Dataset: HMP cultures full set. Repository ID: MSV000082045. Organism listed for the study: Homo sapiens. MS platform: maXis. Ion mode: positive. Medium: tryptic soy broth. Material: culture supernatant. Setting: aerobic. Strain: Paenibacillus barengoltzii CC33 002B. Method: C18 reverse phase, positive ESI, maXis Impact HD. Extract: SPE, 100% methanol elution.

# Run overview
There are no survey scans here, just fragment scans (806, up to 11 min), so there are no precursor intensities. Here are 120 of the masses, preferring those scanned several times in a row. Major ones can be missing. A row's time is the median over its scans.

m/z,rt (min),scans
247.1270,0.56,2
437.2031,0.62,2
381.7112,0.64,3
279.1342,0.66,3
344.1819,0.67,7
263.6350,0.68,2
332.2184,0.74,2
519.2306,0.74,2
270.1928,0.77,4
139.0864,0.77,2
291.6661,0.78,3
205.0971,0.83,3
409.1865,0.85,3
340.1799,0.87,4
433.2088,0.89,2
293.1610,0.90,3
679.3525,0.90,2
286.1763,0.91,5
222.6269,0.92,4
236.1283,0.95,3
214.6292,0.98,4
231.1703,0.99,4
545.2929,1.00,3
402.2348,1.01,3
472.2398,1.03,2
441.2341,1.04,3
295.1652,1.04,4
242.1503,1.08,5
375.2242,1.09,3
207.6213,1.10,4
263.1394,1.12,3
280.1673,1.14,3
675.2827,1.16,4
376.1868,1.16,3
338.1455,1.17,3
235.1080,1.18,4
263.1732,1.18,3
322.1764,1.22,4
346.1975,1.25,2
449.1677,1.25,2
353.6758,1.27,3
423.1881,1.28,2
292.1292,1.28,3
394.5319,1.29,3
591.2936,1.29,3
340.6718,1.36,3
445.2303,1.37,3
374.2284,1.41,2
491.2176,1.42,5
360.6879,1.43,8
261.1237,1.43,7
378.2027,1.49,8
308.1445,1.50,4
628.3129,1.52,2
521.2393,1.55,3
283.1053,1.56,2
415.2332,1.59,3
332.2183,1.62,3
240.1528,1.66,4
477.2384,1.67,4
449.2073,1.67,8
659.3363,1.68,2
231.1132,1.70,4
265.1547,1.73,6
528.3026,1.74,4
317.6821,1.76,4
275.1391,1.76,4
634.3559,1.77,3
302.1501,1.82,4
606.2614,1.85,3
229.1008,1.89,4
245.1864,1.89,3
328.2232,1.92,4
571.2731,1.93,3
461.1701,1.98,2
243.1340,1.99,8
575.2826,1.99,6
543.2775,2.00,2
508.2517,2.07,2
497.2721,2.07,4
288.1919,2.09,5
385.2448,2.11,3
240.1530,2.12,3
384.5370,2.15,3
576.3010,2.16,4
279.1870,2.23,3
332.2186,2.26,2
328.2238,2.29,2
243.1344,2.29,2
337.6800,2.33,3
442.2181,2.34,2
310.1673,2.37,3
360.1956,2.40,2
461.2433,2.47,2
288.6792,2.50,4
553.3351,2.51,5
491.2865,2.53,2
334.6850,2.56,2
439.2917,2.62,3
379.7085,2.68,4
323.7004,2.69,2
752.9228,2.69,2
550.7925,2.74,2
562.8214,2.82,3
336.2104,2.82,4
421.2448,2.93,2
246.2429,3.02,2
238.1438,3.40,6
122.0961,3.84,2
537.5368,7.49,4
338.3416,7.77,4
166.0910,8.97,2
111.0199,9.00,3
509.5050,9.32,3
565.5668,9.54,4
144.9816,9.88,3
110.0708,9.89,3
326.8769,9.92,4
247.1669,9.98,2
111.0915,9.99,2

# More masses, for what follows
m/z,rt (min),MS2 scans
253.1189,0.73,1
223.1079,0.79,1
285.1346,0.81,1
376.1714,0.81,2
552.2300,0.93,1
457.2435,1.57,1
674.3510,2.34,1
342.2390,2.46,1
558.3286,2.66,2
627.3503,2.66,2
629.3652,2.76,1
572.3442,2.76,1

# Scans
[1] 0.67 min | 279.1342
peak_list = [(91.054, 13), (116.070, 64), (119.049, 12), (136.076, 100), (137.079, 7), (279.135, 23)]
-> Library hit: tyrosyl-proline; C14H18N2O4; [M+H]+; NC(Cc1ccc(O)cc1)C(=O)N1CCCC1C(=O)O. Isomers are not excluded.
Assigned peaks:
279.135: C14H19N2O4+ precursor
136.076: C8H10NO+ tyrosine immonium
119.049: C8H7O+
116.070: C5H10NO2+ (piece *N1CCCC1C(=O)O)
91.054: C7H7+ benzyl/tropylium

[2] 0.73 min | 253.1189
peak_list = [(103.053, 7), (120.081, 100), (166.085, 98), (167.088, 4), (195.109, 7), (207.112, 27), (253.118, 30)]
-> Level 3: C12H16N2O4 | [M+H]+ | Ser-phe or isomer | NC(CO)C(=O)NC(Cc1ccccc1)C(=O)O. Compound class: Organic acids and derivatives > Carboxylic acids and derivatives.
Assigned peaks:
253.118: C12H17N2O4+ precursor
207.112: C11H15N2O2+
166.085: C9H12NO2+
120.081: C8H10N+

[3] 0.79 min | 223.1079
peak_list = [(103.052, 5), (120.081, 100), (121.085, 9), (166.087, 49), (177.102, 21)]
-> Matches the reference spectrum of Glycyl-L-phenylalanine. Formula C11H14N2O3, ion [M+H]+, structure NCC(=O)NC(Cc1ccccc1)C(=O)O.
Assigned peaks:
177.102: C10H13N2O+
166.087: C9H12NO2+ (piece *NC(Cc1ccccc1)C(=O)O)
120.081: C8H10N+ phenylalanine immonium

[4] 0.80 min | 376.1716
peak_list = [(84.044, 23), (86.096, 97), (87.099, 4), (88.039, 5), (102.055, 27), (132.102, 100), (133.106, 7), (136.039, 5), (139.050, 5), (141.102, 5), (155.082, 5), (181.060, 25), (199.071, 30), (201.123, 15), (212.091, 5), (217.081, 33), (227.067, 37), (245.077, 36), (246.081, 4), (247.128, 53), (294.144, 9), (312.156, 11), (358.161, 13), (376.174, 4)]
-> Tentatively Glu-Asp-Ile, CCC(C)C(NC(=O)C(CC(=O)O)NC(=O)C(N)CCC(=O)O)C(=O)O or a related isomer (C15H25N3O8, [M+H]+).
Candidates for C15H25N3O8 [M+H]+, with the chance of each:
Glu-Asp-Ile, CCC(C)C(NC(=O)C(CC(=O)O)NC(=O)C(N)CCC(=O)O)C(=O)O: 0.28
Glu-Asp-Leu, CC(C)CC(NC(=O)C(CC(=O)O)NC(=O)C(N)CCC(=O)O)C(=O)O: 0.05
something else: 0.67
Assigned peaks:
376.174: C15H26N3O8+ precursor
358.161: C15H24N3O7+
312.156: C14H22N3O5+
294.144: C14H20N3O4+
247.128: C10H19N2O5+
245.077: C9H13N2O6+
227.067: C9H11N2O5+
217.081: C8H13N2O5+
212.091: C10H14NO4+
201.123: C9H17N2O3+
199.071: C8H11N2O4+
181.060: C8H9N2O3+
155.082: C7H11N2O2+
141.102: C7H13N2O+
139.050: C6H7N2O2+
136.039: C7H6NO2+
132.102: C6H14NO2+
102.055: C4H8NO2+
88.039: C3H6NO2+
86.096: C5H12N+
84.044: C4H6NO+

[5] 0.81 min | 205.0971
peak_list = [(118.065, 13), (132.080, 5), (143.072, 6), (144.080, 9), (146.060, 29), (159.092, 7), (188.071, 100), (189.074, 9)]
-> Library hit: Tryptophan; C11H12N2O2; [M+H]+; NC(Cc1c[nH]c2ccccc12)C(=O)O. Alternative with the same formula: O=C(O)CNCc1c[nH]c2ccccc12. Belongs to Organoheterocyclic compounds > Indoles and derivatives.
Assigned peaks:
188.071: C11H10NO2+
159.092: C10H11N2+
146.060: C9H8NO+
144.080: C10H10N+
132.080: C9H10N+
118.065: C8H8N+

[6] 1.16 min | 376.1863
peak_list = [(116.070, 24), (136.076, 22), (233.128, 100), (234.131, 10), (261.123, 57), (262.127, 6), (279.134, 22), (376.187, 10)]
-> [M+H]+ of C19H25N3O5; probably Pro-Tyr-Pro, O=C(NC(Cc1ccc(O)cc1)C(=O)N1CCCC1C(=O)O)C1CCCN1 or a near isomer.
Assigned peaks:
376.187: C19H26N3O5+ precursor
279.134: C14H19N2O4+
261.123: C14H17N2O3+
233.128: C13H17N2O2+
136.076: C8H10NO+
116.070: C5H10NO2+

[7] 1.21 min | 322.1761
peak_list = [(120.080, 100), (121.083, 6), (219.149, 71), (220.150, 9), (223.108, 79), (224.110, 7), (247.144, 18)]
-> [M+H]+ of C16H23N3O4; probably Val-Phe-Gly, CC(C)C(N)C(=O)NC(Cc1ccccc1)C(=O)NCC(=O)O or a near isomer.
Assigned peaks:
247.144: C14H19N2O2+
223.108: C11H15N2O3+
219.149: C13H19N2O+
120.080: C8H10N+

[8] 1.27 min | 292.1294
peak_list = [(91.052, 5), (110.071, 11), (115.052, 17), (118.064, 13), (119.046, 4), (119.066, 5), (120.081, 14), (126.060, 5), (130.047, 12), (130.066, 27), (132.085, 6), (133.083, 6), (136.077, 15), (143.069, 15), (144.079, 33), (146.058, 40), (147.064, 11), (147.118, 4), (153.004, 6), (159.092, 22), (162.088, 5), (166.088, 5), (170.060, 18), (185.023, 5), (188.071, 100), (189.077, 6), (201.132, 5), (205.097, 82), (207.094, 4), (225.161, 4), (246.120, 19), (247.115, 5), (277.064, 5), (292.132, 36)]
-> [M+H]+ of C14H17N3O4; probably NC(CO)C(=O)NC(Cc1c[nH]c2ccccc12)C(=O)O or a near isomer.
Assigned peaks:
292.132: C14H18N3O4+ precursor
205.097: C11H13N2O2+
188.071: C11H10NO2+
170.060: C11H8NO+
162.088: C5H12N3O3+
159.092: C10H11N2+
147.064: C6H11O4+
136.077: C8H10NO+
130.066: C9H8N+
120.081: C8H10N+
119.046: C3H7N2O3+
118.064: C8H8N+
110.071: C5H8N3+

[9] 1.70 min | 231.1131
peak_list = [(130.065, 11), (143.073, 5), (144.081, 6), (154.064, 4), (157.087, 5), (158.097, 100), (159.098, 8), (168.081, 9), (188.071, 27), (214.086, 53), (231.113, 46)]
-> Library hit: Tetrahydroharman-3-carboxylic acid; C13H14N2O2; [M+H]+; CC1NC(C(=O)O)Cc2c1[nH]c1ccccc21. Belongs to Alkaloids and derivatives > Harmala alkaloids.
Assigned peaks:
231.113: C13H15N2O2+ precursor
214.086: C13H12NO2+
188.071: C11H10NO2+
168.081: C12H10N+
158.097: C11H12N+
154.064: C11H8N+
144.081: C10H10N+
130.065: C9H8N+ indolylmethyl (quinolinium)

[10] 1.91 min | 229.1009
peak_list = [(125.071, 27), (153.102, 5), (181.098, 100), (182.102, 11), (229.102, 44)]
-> Tentatively cyclo(methionylpropyl), CSCCC1NC(=O)C2CCCN2C1=O or a related isomer (C10H16N2O2S, [M+H]+).
Assigned peaks:
229.102: C10H17N2O2S+ precursor
181.098: C9H13N2O2+
153.102: C8H13N2O+
125.071: C6H9N2O+

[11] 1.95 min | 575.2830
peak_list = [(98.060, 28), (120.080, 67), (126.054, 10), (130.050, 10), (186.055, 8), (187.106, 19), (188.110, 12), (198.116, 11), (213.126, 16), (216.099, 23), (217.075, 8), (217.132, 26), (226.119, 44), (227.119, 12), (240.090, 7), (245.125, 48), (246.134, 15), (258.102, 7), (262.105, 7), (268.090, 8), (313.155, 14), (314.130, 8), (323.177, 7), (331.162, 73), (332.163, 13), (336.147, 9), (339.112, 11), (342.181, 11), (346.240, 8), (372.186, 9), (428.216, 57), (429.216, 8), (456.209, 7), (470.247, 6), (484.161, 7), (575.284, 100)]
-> [M+H]+ of C27H38N6O8; probably NC(=O)CCC(NC(=O)C1CCCN1C(=O)C1CCCN1C(=O)C(N)Cc1ccccc1)C(=O)NC(CO)C(=O)O or a near isomer. Likely class: Polypeptides.
Assigned peaks:
575.284: C27H39N6O8+ precursor
470.247: C22H36N3O8+
372.186: C15H26N5O6+
346.240: C24H30N2+•
342.181: C19H24N3O3+
313.155: C18H21N2O3+
245.125: C9H17N4O4+
227.119: C14H15N2O+
217.132: C13H17N2O+
217.075: C15H9N2+
213.126: C15H17O+
198.116: C13H14N2+•
186.055: C11H8NO2+
130.050: C5H8NO3+
126.054: C6H8NO2+
120.080: C8H10N+
98.060: C5H8NO+

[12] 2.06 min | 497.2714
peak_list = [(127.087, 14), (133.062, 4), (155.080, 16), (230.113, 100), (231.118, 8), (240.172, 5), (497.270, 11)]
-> Tentatively CCC(C)C(NC(=O)C1CCCN1C(=O)CN)C(=O)N1CCCC1C(=O)NC(CC(N)=O)C(=O)O or a related isomer (C22H36N6O7, [M+H]+). Likely class: Polypeptides.
Assigned peaks:
497.270: C22H37N6O7+ precursor
230.113: C9H16N3O4+
155.080: C7H11N2O2+
127.087: C6H11N2O+

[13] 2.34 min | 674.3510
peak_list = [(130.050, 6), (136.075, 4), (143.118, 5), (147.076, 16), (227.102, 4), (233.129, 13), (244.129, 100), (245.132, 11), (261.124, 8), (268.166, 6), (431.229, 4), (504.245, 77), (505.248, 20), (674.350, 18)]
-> Tentatively CC(N)C(=O)NC(C(=O)N1CCCC1C(=O)NC(Cc1ccc(O)cc1)C(=O)N1CCCC1C(=O)NC(CCC(N)=O)C(=O)O)C(C)C or a related isomer (C32H47N7O9, [M+H]+).
Assigned peaks:
674.350: C32H48N7O9+ precursor
268.166: C13H22N3O3+
261.124: C14H17N2O3+
233.129: C13H17N2O2+
147.076: C5H11N2O3+
143.118: C7H15N2O+
136.075: C8H10NO+
130.050: C5H8NO3+

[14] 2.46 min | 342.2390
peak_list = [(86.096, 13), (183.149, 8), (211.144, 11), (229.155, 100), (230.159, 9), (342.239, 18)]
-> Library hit: diprotin A; C17H31N3O4; [M+H]+; C1(C(=O)NC(C(=O)O)C(C)CC)CCCN1C(=O)C(N)C(C)CC. Stereochemistry is not determined.
Assigned peaks:
342.239: C17H32N3O4+ precursor
229.155: C11H21N2O3+
211.144: C11H19N2O2+
183.149: C10H19N2O+
86.096: C5H12N+

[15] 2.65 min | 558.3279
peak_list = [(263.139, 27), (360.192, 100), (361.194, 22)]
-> [M+H]+ of C29H43N5O6; probably CC(C)C(N)C(=O)NC(C(=O)N1CCCC1C(=O)N1CCCC1C(=O)NC(Cc1ccccc1)C(=O)O)C(C)C or a near isomer.
Assigned peaks:
360.192: C19H26N3O4+
263.139: C14H19N2O3+

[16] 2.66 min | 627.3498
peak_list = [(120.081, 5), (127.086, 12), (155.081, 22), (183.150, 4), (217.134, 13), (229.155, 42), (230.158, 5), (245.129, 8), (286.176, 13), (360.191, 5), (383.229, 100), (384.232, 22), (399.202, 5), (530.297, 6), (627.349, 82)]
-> [M+H]+ of C32H46N6O7; probably Isoleucine, L-prolyl-phenylalanyl-prolylglycyl-prolyl-, CCC(C)C(NC(=O)C1CCCN1C(=O)CNC(=O)C1CCCN1C(=O)C(Cc1ccccc1)NC(=O)C1CCCN1)C(=O)O or a near isomer. Likely class: Polypeptides.
Assigned peaks:
627.349: C32H47N6O7+ precursor
530.297: C27H40N5O6+
399.202: C21H27N4O4+
383.229: C18H31N4O5+
360.191: C19H26N3O4+
286.176: C13H24N3O4+
245.129: C14H17N2O2+
229.155: C11H21N2O3+
217.134: C13H17N2O+
155.081: C7H11N2O2+
127.086: C6H11N2O+
120.081: C8H10N+

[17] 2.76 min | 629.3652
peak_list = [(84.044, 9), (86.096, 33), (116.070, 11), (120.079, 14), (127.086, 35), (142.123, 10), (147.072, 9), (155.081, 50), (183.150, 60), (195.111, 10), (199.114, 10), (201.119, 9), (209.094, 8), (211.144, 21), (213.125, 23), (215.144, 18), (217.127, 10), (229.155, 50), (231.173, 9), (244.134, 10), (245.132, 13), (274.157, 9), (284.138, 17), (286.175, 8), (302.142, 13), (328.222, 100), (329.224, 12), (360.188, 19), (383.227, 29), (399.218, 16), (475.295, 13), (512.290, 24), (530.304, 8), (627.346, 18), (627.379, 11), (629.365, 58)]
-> Tentatively CCC(C)C(NC(=O)C1CCCN1C(=O)C(Cc1ccccc1)NC(=O)C1CCCN1C(=O)CN)C(=O)NC(C(=O)O)C(C)C or a related isomer (C32H48N6O7, [M+H]+). Likely class: Polypeptides.
Candidates for C32H48N6O7 [M+H]+, with the chance of each:
CCC(C)C(NC(=O)C1CCCN1C(=O)C(Cc1ccccc1)NC(=O)C1CCCN1C(=O)CN)C(=O)NC(C(=O)O)C(C)C: 0.28
CC(C)CC(NC(=O)C1CCCN1C(=O)C(Cc1ccccc1)NC(=O)C1CCCN1C(=O)CN)C(=O)NC(C(=O)O)C(C)C (in silico): 0.05
something else: 0.67
Assigned peaks:
629.365: C32H49N6O7+ precursor
475.295: C30H39N2O3+
399.218: C24H31O5+
360.188: C14H26N5O6+
328.222: C16H30N3O4+
286.175: C13H24N3O4+
284.138: C16H18N3O2+
274.157: C20H20N+
245.132: C19H17+
244.134: C15H18NO2+
231.173: C16H23O+
229.155: C11H21N2O3+
217.127: C8H17N4O3+
215.144: C15H19O+
213.125: C10H17N2O3+
211.144: C11H19N2O2+
155.081: C7H11N2O2+
142.123: C8H16NO+
127.086: C6H11N2O+
116.070: C5H10NO2+
86.096: C5H12N+
84.044: C4H6NO+

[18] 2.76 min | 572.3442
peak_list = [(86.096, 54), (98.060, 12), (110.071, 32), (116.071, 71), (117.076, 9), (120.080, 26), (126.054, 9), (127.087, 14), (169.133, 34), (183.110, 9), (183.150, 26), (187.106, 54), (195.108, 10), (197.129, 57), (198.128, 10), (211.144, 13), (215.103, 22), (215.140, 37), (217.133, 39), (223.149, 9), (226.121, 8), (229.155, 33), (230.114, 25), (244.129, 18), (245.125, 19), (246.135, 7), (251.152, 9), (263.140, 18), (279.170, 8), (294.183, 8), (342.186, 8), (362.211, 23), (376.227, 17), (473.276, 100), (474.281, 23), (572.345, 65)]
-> Tentatively CC(C)CC(NC(=O)C(Cc1ccccc1)NC(=O)C1CCCN1C(=O)C1CCCN1C(=O)C(N)C(C)C)C(=O)O or a related isomer (C30H45N5O6, [M+H]+).
Candidates for C30H45N5O6 [M+H]+, with the chance of each:
CC(C)CC(NC(=O)C(Cc1ccccc1)NC(=O)C1CCCN1C(=O)C1CCCN1C(=O)C(N)C(C)C)C(=O)O: 0.18
CCC(C)C(NC(=O)C(Cc1ccccc1)NC(=O)C1CCCN1C(=O)C1CCCN1C(=O)C(N)C(C)C)C(=O)O (in silico): 0.03
something else: 0.79
Assigned peaks:
572.345: C30H46N5O6+ precursor
473.276: C25H37N4O5+
376.227: C25H30NO2+
362.211: C24H28NO2+
294.183: C20H24NO+
279.170: C15H23N2O3+
263.140: C14H19N2O3+
251.152: C17H19N2+
245.125: C9H17N4O4+
244.129: C10H18N3O4+
230.114: C9H16N3O4+
229.155: C11H21N2O3+
223.149: C17H19+
217.133: C13H17N2O+
215.140: C10H19N2O3+
215.103: C9H15N2O4+
211.144: C11H19N2O2+
198.128: C14H16N+
197.129: C10H17N2O2+
195.108: C5H15N4O4+
183.150: C10H19N2O+
169.133: C9H17N2O+
127.087: C6H11N2O+
126.054: C6H8NO2+
120.080: C8H10N+
116.071: C5H10NO2+
110.071: C5H8N3+
98.060: C5H8NO+
86.096: C5H12N+

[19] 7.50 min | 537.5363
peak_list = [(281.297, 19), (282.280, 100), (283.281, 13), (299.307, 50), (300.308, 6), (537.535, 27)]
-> Tentatively N-[2-(hexadecanoylamino)ethyl]hexadecanamide, CCCCCCCCCCCCCCCC(=O)NCCNC(=O)CCCCCCCCCCCCCCC or a related isomer (C34H68N2O2, [M+H]+). Likely class: Fatty Acyls.
Assigned peaks:
537.535: C34H69N2O2+ precursor
299.307: C18H39N2O+
282.280: C18H36NO+

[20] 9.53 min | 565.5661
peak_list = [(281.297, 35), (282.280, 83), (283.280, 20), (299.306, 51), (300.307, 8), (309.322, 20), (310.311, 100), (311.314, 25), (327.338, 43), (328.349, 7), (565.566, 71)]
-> [M+H]+ of C36H72N2O2; probably N-[2-(hexadecanoylamino)ethyl]octadecanamide, CCCCCCCCCCCCCCCCCC(=O)NCCNC(=O)CCCCCCCCCCCCCCC or a near isomer. Likely class: Fatty Acyls. This scan alone may not settle the call.
Assigned peaks:
565.566: C36H73N2O2+ precursor
327.338: C20H43N2O+
310.311: C20H40NO+
299.306: C18H39N2O+
282.280: C18H36NO+

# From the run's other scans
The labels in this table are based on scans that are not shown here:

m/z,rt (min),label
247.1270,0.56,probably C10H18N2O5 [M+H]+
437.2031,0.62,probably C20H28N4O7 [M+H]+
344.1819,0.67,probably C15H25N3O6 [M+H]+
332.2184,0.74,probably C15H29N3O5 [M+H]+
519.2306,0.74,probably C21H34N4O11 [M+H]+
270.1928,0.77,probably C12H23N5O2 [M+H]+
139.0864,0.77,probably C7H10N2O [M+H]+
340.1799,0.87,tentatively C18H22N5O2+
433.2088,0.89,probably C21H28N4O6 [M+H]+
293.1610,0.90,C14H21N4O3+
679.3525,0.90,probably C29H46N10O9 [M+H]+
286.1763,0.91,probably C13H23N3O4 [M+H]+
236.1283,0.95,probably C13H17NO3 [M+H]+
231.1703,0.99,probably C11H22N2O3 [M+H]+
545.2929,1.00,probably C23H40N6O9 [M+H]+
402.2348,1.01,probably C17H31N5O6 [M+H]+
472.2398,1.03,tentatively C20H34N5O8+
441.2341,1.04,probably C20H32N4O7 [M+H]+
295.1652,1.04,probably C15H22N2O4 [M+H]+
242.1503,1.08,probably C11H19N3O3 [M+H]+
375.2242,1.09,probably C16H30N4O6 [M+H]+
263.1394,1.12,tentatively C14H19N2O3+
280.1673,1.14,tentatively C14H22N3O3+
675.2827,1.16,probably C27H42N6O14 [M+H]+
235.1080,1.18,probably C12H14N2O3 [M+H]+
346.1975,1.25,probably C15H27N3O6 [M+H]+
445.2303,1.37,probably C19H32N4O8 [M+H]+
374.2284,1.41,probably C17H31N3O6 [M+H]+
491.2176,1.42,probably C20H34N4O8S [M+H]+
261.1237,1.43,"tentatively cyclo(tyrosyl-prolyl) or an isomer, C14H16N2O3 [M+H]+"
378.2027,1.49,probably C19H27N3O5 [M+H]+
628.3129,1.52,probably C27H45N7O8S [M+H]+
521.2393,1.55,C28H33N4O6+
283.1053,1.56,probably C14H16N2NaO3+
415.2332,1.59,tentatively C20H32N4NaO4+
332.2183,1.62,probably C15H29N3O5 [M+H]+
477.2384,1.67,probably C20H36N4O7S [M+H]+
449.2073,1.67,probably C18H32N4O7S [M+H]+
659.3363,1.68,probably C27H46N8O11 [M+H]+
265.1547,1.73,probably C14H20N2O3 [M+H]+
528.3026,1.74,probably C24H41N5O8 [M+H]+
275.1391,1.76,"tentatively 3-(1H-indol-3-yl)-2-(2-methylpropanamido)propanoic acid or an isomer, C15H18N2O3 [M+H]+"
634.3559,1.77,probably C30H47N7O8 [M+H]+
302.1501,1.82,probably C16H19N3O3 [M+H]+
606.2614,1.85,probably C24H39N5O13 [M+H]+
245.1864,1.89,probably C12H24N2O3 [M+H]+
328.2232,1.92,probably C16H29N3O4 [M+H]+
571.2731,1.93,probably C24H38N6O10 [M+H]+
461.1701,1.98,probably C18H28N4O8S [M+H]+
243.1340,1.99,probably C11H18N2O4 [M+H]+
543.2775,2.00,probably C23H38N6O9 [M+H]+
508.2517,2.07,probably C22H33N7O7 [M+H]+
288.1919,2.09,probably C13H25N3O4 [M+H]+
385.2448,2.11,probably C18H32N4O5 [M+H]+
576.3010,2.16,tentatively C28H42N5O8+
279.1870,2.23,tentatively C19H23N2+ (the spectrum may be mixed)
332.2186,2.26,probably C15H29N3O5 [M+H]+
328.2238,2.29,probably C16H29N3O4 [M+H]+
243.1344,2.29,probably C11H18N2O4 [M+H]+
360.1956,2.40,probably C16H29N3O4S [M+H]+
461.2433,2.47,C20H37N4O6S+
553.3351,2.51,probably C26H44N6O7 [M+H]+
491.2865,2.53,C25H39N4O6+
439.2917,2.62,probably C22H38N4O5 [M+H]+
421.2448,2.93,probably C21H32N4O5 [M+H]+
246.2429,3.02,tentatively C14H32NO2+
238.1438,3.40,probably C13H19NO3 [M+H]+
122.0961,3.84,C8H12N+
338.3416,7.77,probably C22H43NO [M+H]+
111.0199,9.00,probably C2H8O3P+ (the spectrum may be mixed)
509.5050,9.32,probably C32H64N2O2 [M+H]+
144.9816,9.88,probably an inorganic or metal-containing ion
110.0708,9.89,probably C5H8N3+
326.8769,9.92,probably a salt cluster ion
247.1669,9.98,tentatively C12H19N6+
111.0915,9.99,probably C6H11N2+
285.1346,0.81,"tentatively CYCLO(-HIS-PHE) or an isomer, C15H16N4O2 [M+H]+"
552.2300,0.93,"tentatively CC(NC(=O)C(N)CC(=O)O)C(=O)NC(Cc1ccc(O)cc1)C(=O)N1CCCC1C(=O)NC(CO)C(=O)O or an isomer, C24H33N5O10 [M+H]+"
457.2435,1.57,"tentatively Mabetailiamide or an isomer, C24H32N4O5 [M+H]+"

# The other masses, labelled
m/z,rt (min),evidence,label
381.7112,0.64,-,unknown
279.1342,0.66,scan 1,"putatively tyrosyl-proline, C14H18N2O4 [M+H]+"
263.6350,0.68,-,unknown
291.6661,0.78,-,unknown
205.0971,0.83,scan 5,"putatively Tryptophan or an isomer, C11H12N2O2 [M+H]+"
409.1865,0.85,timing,probably [2M+H]+ of the molecule that gives 205.0971 (putatively Tryptophan or an isomer)
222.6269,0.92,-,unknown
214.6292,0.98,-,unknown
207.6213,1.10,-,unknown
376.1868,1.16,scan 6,"likely Pro-Tyr-Pro or an isomer, C19H25N3O5 [M+H]+"
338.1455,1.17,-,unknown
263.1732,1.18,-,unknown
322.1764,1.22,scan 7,"likely Val-Phe-Gly or an isomer, C16H23N3O4 [M+H]+"
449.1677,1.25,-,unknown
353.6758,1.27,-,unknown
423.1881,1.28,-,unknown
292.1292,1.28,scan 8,"likely NC(CO)C(=O)NC(Cc1c[nH]c2ccccc12)C(=O)O or an isomer, C14H17N3O4 [M+H]+"
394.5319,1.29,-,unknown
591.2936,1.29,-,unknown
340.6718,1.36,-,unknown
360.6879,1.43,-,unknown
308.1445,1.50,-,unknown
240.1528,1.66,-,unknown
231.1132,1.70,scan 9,"putatively Tetrahydroharman-3-carboxylic acid, C13H14N2O2 [M+H]+"
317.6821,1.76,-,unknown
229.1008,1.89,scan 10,"tentatively cyclo(methionylpropyl) or an isomer, C10H16N2O2S [M+H]+"
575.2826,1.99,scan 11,"likely NC(=O)CCC(NC(=O)C1CCCN1C(=O)C1CCCN1C(=O)C(N)Cc1ccccc1)C(=O)NC(CO)C(=O)O or an isomer, C27H38N6O8 [M+H]+"
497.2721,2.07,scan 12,"tentatively CCC(C)C(NC(=O)C1CCCN1C(=O)CN)C(=O)N1CCCC1C(=O)NC(CC(N)=O)C(=O)O or an isomer, C22H36N6O7 [M+H]+"
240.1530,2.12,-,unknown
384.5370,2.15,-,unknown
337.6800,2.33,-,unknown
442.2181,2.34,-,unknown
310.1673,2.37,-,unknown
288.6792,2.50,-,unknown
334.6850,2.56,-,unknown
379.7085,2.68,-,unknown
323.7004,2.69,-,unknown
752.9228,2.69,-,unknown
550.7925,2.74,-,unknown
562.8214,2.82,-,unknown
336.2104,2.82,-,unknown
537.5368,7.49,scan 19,"tentatively N-[2-(hexadecanoylamino)ethyl]hexadecanamide or an isomer, C34H68N2O2 [M+H]+, usually a lab contaminant"
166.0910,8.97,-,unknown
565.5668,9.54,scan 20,"likely N-[2-(hexadecanoylamino)ethyl]octadecanamide or an isomer, C36H72N2O2 [M+H]+, usually a lab contaminant"
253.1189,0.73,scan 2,"tentatively Ser-phe or an isomer, C12H16N2O4 [M+H]+"
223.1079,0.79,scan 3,"putatively Glycyl-L-phenylalanine, C11H14N2O3 [M+H]+"
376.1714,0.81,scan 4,"tentatively Glu-Asp-Ile or an isomer, C15H25N3O8 [M+H]+"
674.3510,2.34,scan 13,"tentatively CC(N)C(=O)NC(C(=O)N1CCCC1C(=O)NC(Cc1ccc(O)cc1)C(=O)N1CCCC1C(=O)NC(CCC(N)=O)C(=O)O)C(C)C or an isomer, C32H47N7O9 [M+H]+"
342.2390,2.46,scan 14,"putatively diprotin A or an isomer, C17H31N3O4 [M+H]+"
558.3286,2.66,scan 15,"likely CC(C)C(N)C(=O)NC(C(=O)N1CCCC1C(=O)N1CCCC1C(=O)NC(Cc1ccccc1)C(=O)O)C(C)C or an isomer, C29H43N5O6 [M+H]+"
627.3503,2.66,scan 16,"likely Isoleucine, L-prolyl-phenylalanyl-prolylglycyl-prolyl- or an isomer, C32H46N6O7 [M+H]+"
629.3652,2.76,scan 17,"tentatively CCC(C)C(NC(=O)C1CCCN1C(=O)C(Cc1ccccc1)NC(=O)C1CCCN1C(=O)CN)C(=O)NC(C(=O)O)C(C)C or an isomer, C32H48N6O7 [M+H]+"
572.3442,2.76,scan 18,"tentatively CC(C)CC(NC(=O)C(Cc1ccccc1)NC(=O)C1CCCN1C(=O)C1CCCN1C(=O)C(N)C(C)C)C(=O)O or an isomer, C30H45N5O6 [M+H]+"

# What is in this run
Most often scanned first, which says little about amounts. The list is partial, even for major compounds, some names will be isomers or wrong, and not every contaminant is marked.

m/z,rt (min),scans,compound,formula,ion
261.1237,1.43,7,tentatively cyclo(tyrosyl-prolyl) or an isomer,C14H16N2O3,[M+H]+
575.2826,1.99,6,likely NC(=O)CCC(NC(=O)C1CCCN1C(=O)C1CCCN1C(=O)C(N)Cc1ccccc1)C(=O)NC(CO)C(=O)O or an isomer,C27H38N6O8,[M+H]+
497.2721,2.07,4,tentatively CCC(C)C(NC(=O)C1CCCN1C(=O)CN)C(=O)N1CCCC1C(=O)NC(CC(N)=O)C(=O)O or an isomer,C22H36N6O7,[M+H]+
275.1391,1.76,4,tentatively 3-(1H-indol-3-yl)-2-(2-methylpropanamido)propanoic acid or an isomer,C15H18N2O3,[M+H]+
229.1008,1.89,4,tentatively cyclo(methionylpropyl) or an isomer,C10H16N2O2S,[M+H]+
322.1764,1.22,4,likely Val-Phe-Gly or an isomer,C16H23N3O4,[M+H]+
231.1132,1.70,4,putatively Tetrahydroharman-3-carboxylic acid,C13H14N2O2,[M+H]+
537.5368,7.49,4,"tentatively N-[2-(hexadecanoylamino)ethyl]hexadecanamide or an isomer, usually a lab contaminant",C34H68N2O2,[M+H]+
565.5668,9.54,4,"likely N-[2-(hexadecanoylamino)ethyl]octadecanamide or an isomer, usually a lab contaminant",C36H72N2O2,[M+H]+
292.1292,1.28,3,likely NC(CO)C(=O)NC(Cc1c[nH]c2ccccc12)C(=O)O or an isomer,C14H17N3O4,[M+H]+
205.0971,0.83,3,putatively Tryptophan or an isomer,C11H12N2O2,[M+H]+
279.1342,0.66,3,putatively tyrosyl-proline,C14H18N2O4,[M+H]+
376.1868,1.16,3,likely Pro-Tyr-Pro or an isomer,C19H25N3O5,[M+H]+
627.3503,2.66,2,"likely Isoleucine, L-prolyl-phenylalanyl-prolylglycyl-prolyl- or an isomer",C32H46N6O7,[M+H]+
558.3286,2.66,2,likely CC(C)C(N)C(=O)NC(C(=O)N1CCCC1C(=O)N1CCCC1C(=O)NC(Cc1ccccc1)C(=O)O)C(C)C or an isomer,C29H43N5O6,[M+H]+
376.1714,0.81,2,tentatively Glu-Asp-Ile or an isomer,C15H25N3O8,[M+H]+
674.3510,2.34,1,tentatively CC(N)C(=O)NC(C(=O)N1CCCC1C(=O)NC(Cc1ccc(O)cc1)C(=O)N1CCCC1C(=O)NC(CCC(N)=O)C(=O)O)C(C)C or an isomer,C32H47N7O9,[M+H]+
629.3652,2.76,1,tentatively CCC(C)C(NC(=O)C1CCCN1C(=O)C(Cc1ccccc1)NC(=O)C1CCCN1C(=O)CN)C(=O)NC(C(=O)O)C(C)C or an isomer,C32H48N6O7,[M+H]+
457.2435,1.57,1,tentatively Mabetailiamide or an isomer,C24H32N4O5,[M+H]+
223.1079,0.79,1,putatively Glycyl-L-phenylalanine,C11H14N2O3,[M+H]+
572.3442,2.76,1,tentatively CC(C)CC(NC(=O)C(Cc1ccccc1)NC(=O)C1CCCN1C(=O)C1CCCN1C(=O)C(N)C(C)C)C(=O)O or an isomer,C30H45N5O6,[M+H]+
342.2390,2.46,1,putatively diprotin A or an isomer,C17H31N3O4,[M+H]+
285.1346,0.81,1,tentatively CYCLO(-HIS-PHE) or an isomer,C15H16N4O2,[M+H]+
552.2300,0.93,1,tentatively CC(NC(=O)C(N)CC(=O)O)C(=O)NC(Cc1ccc(O)cc1)C(=O)N1CCCC1C(=O)NC(CO)C(=O)O or an isomer,C24H33N5O10,[M+H]+
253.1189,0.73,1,tentatively Ser-phe or an isomer,C12H16N2O4,[M+H]+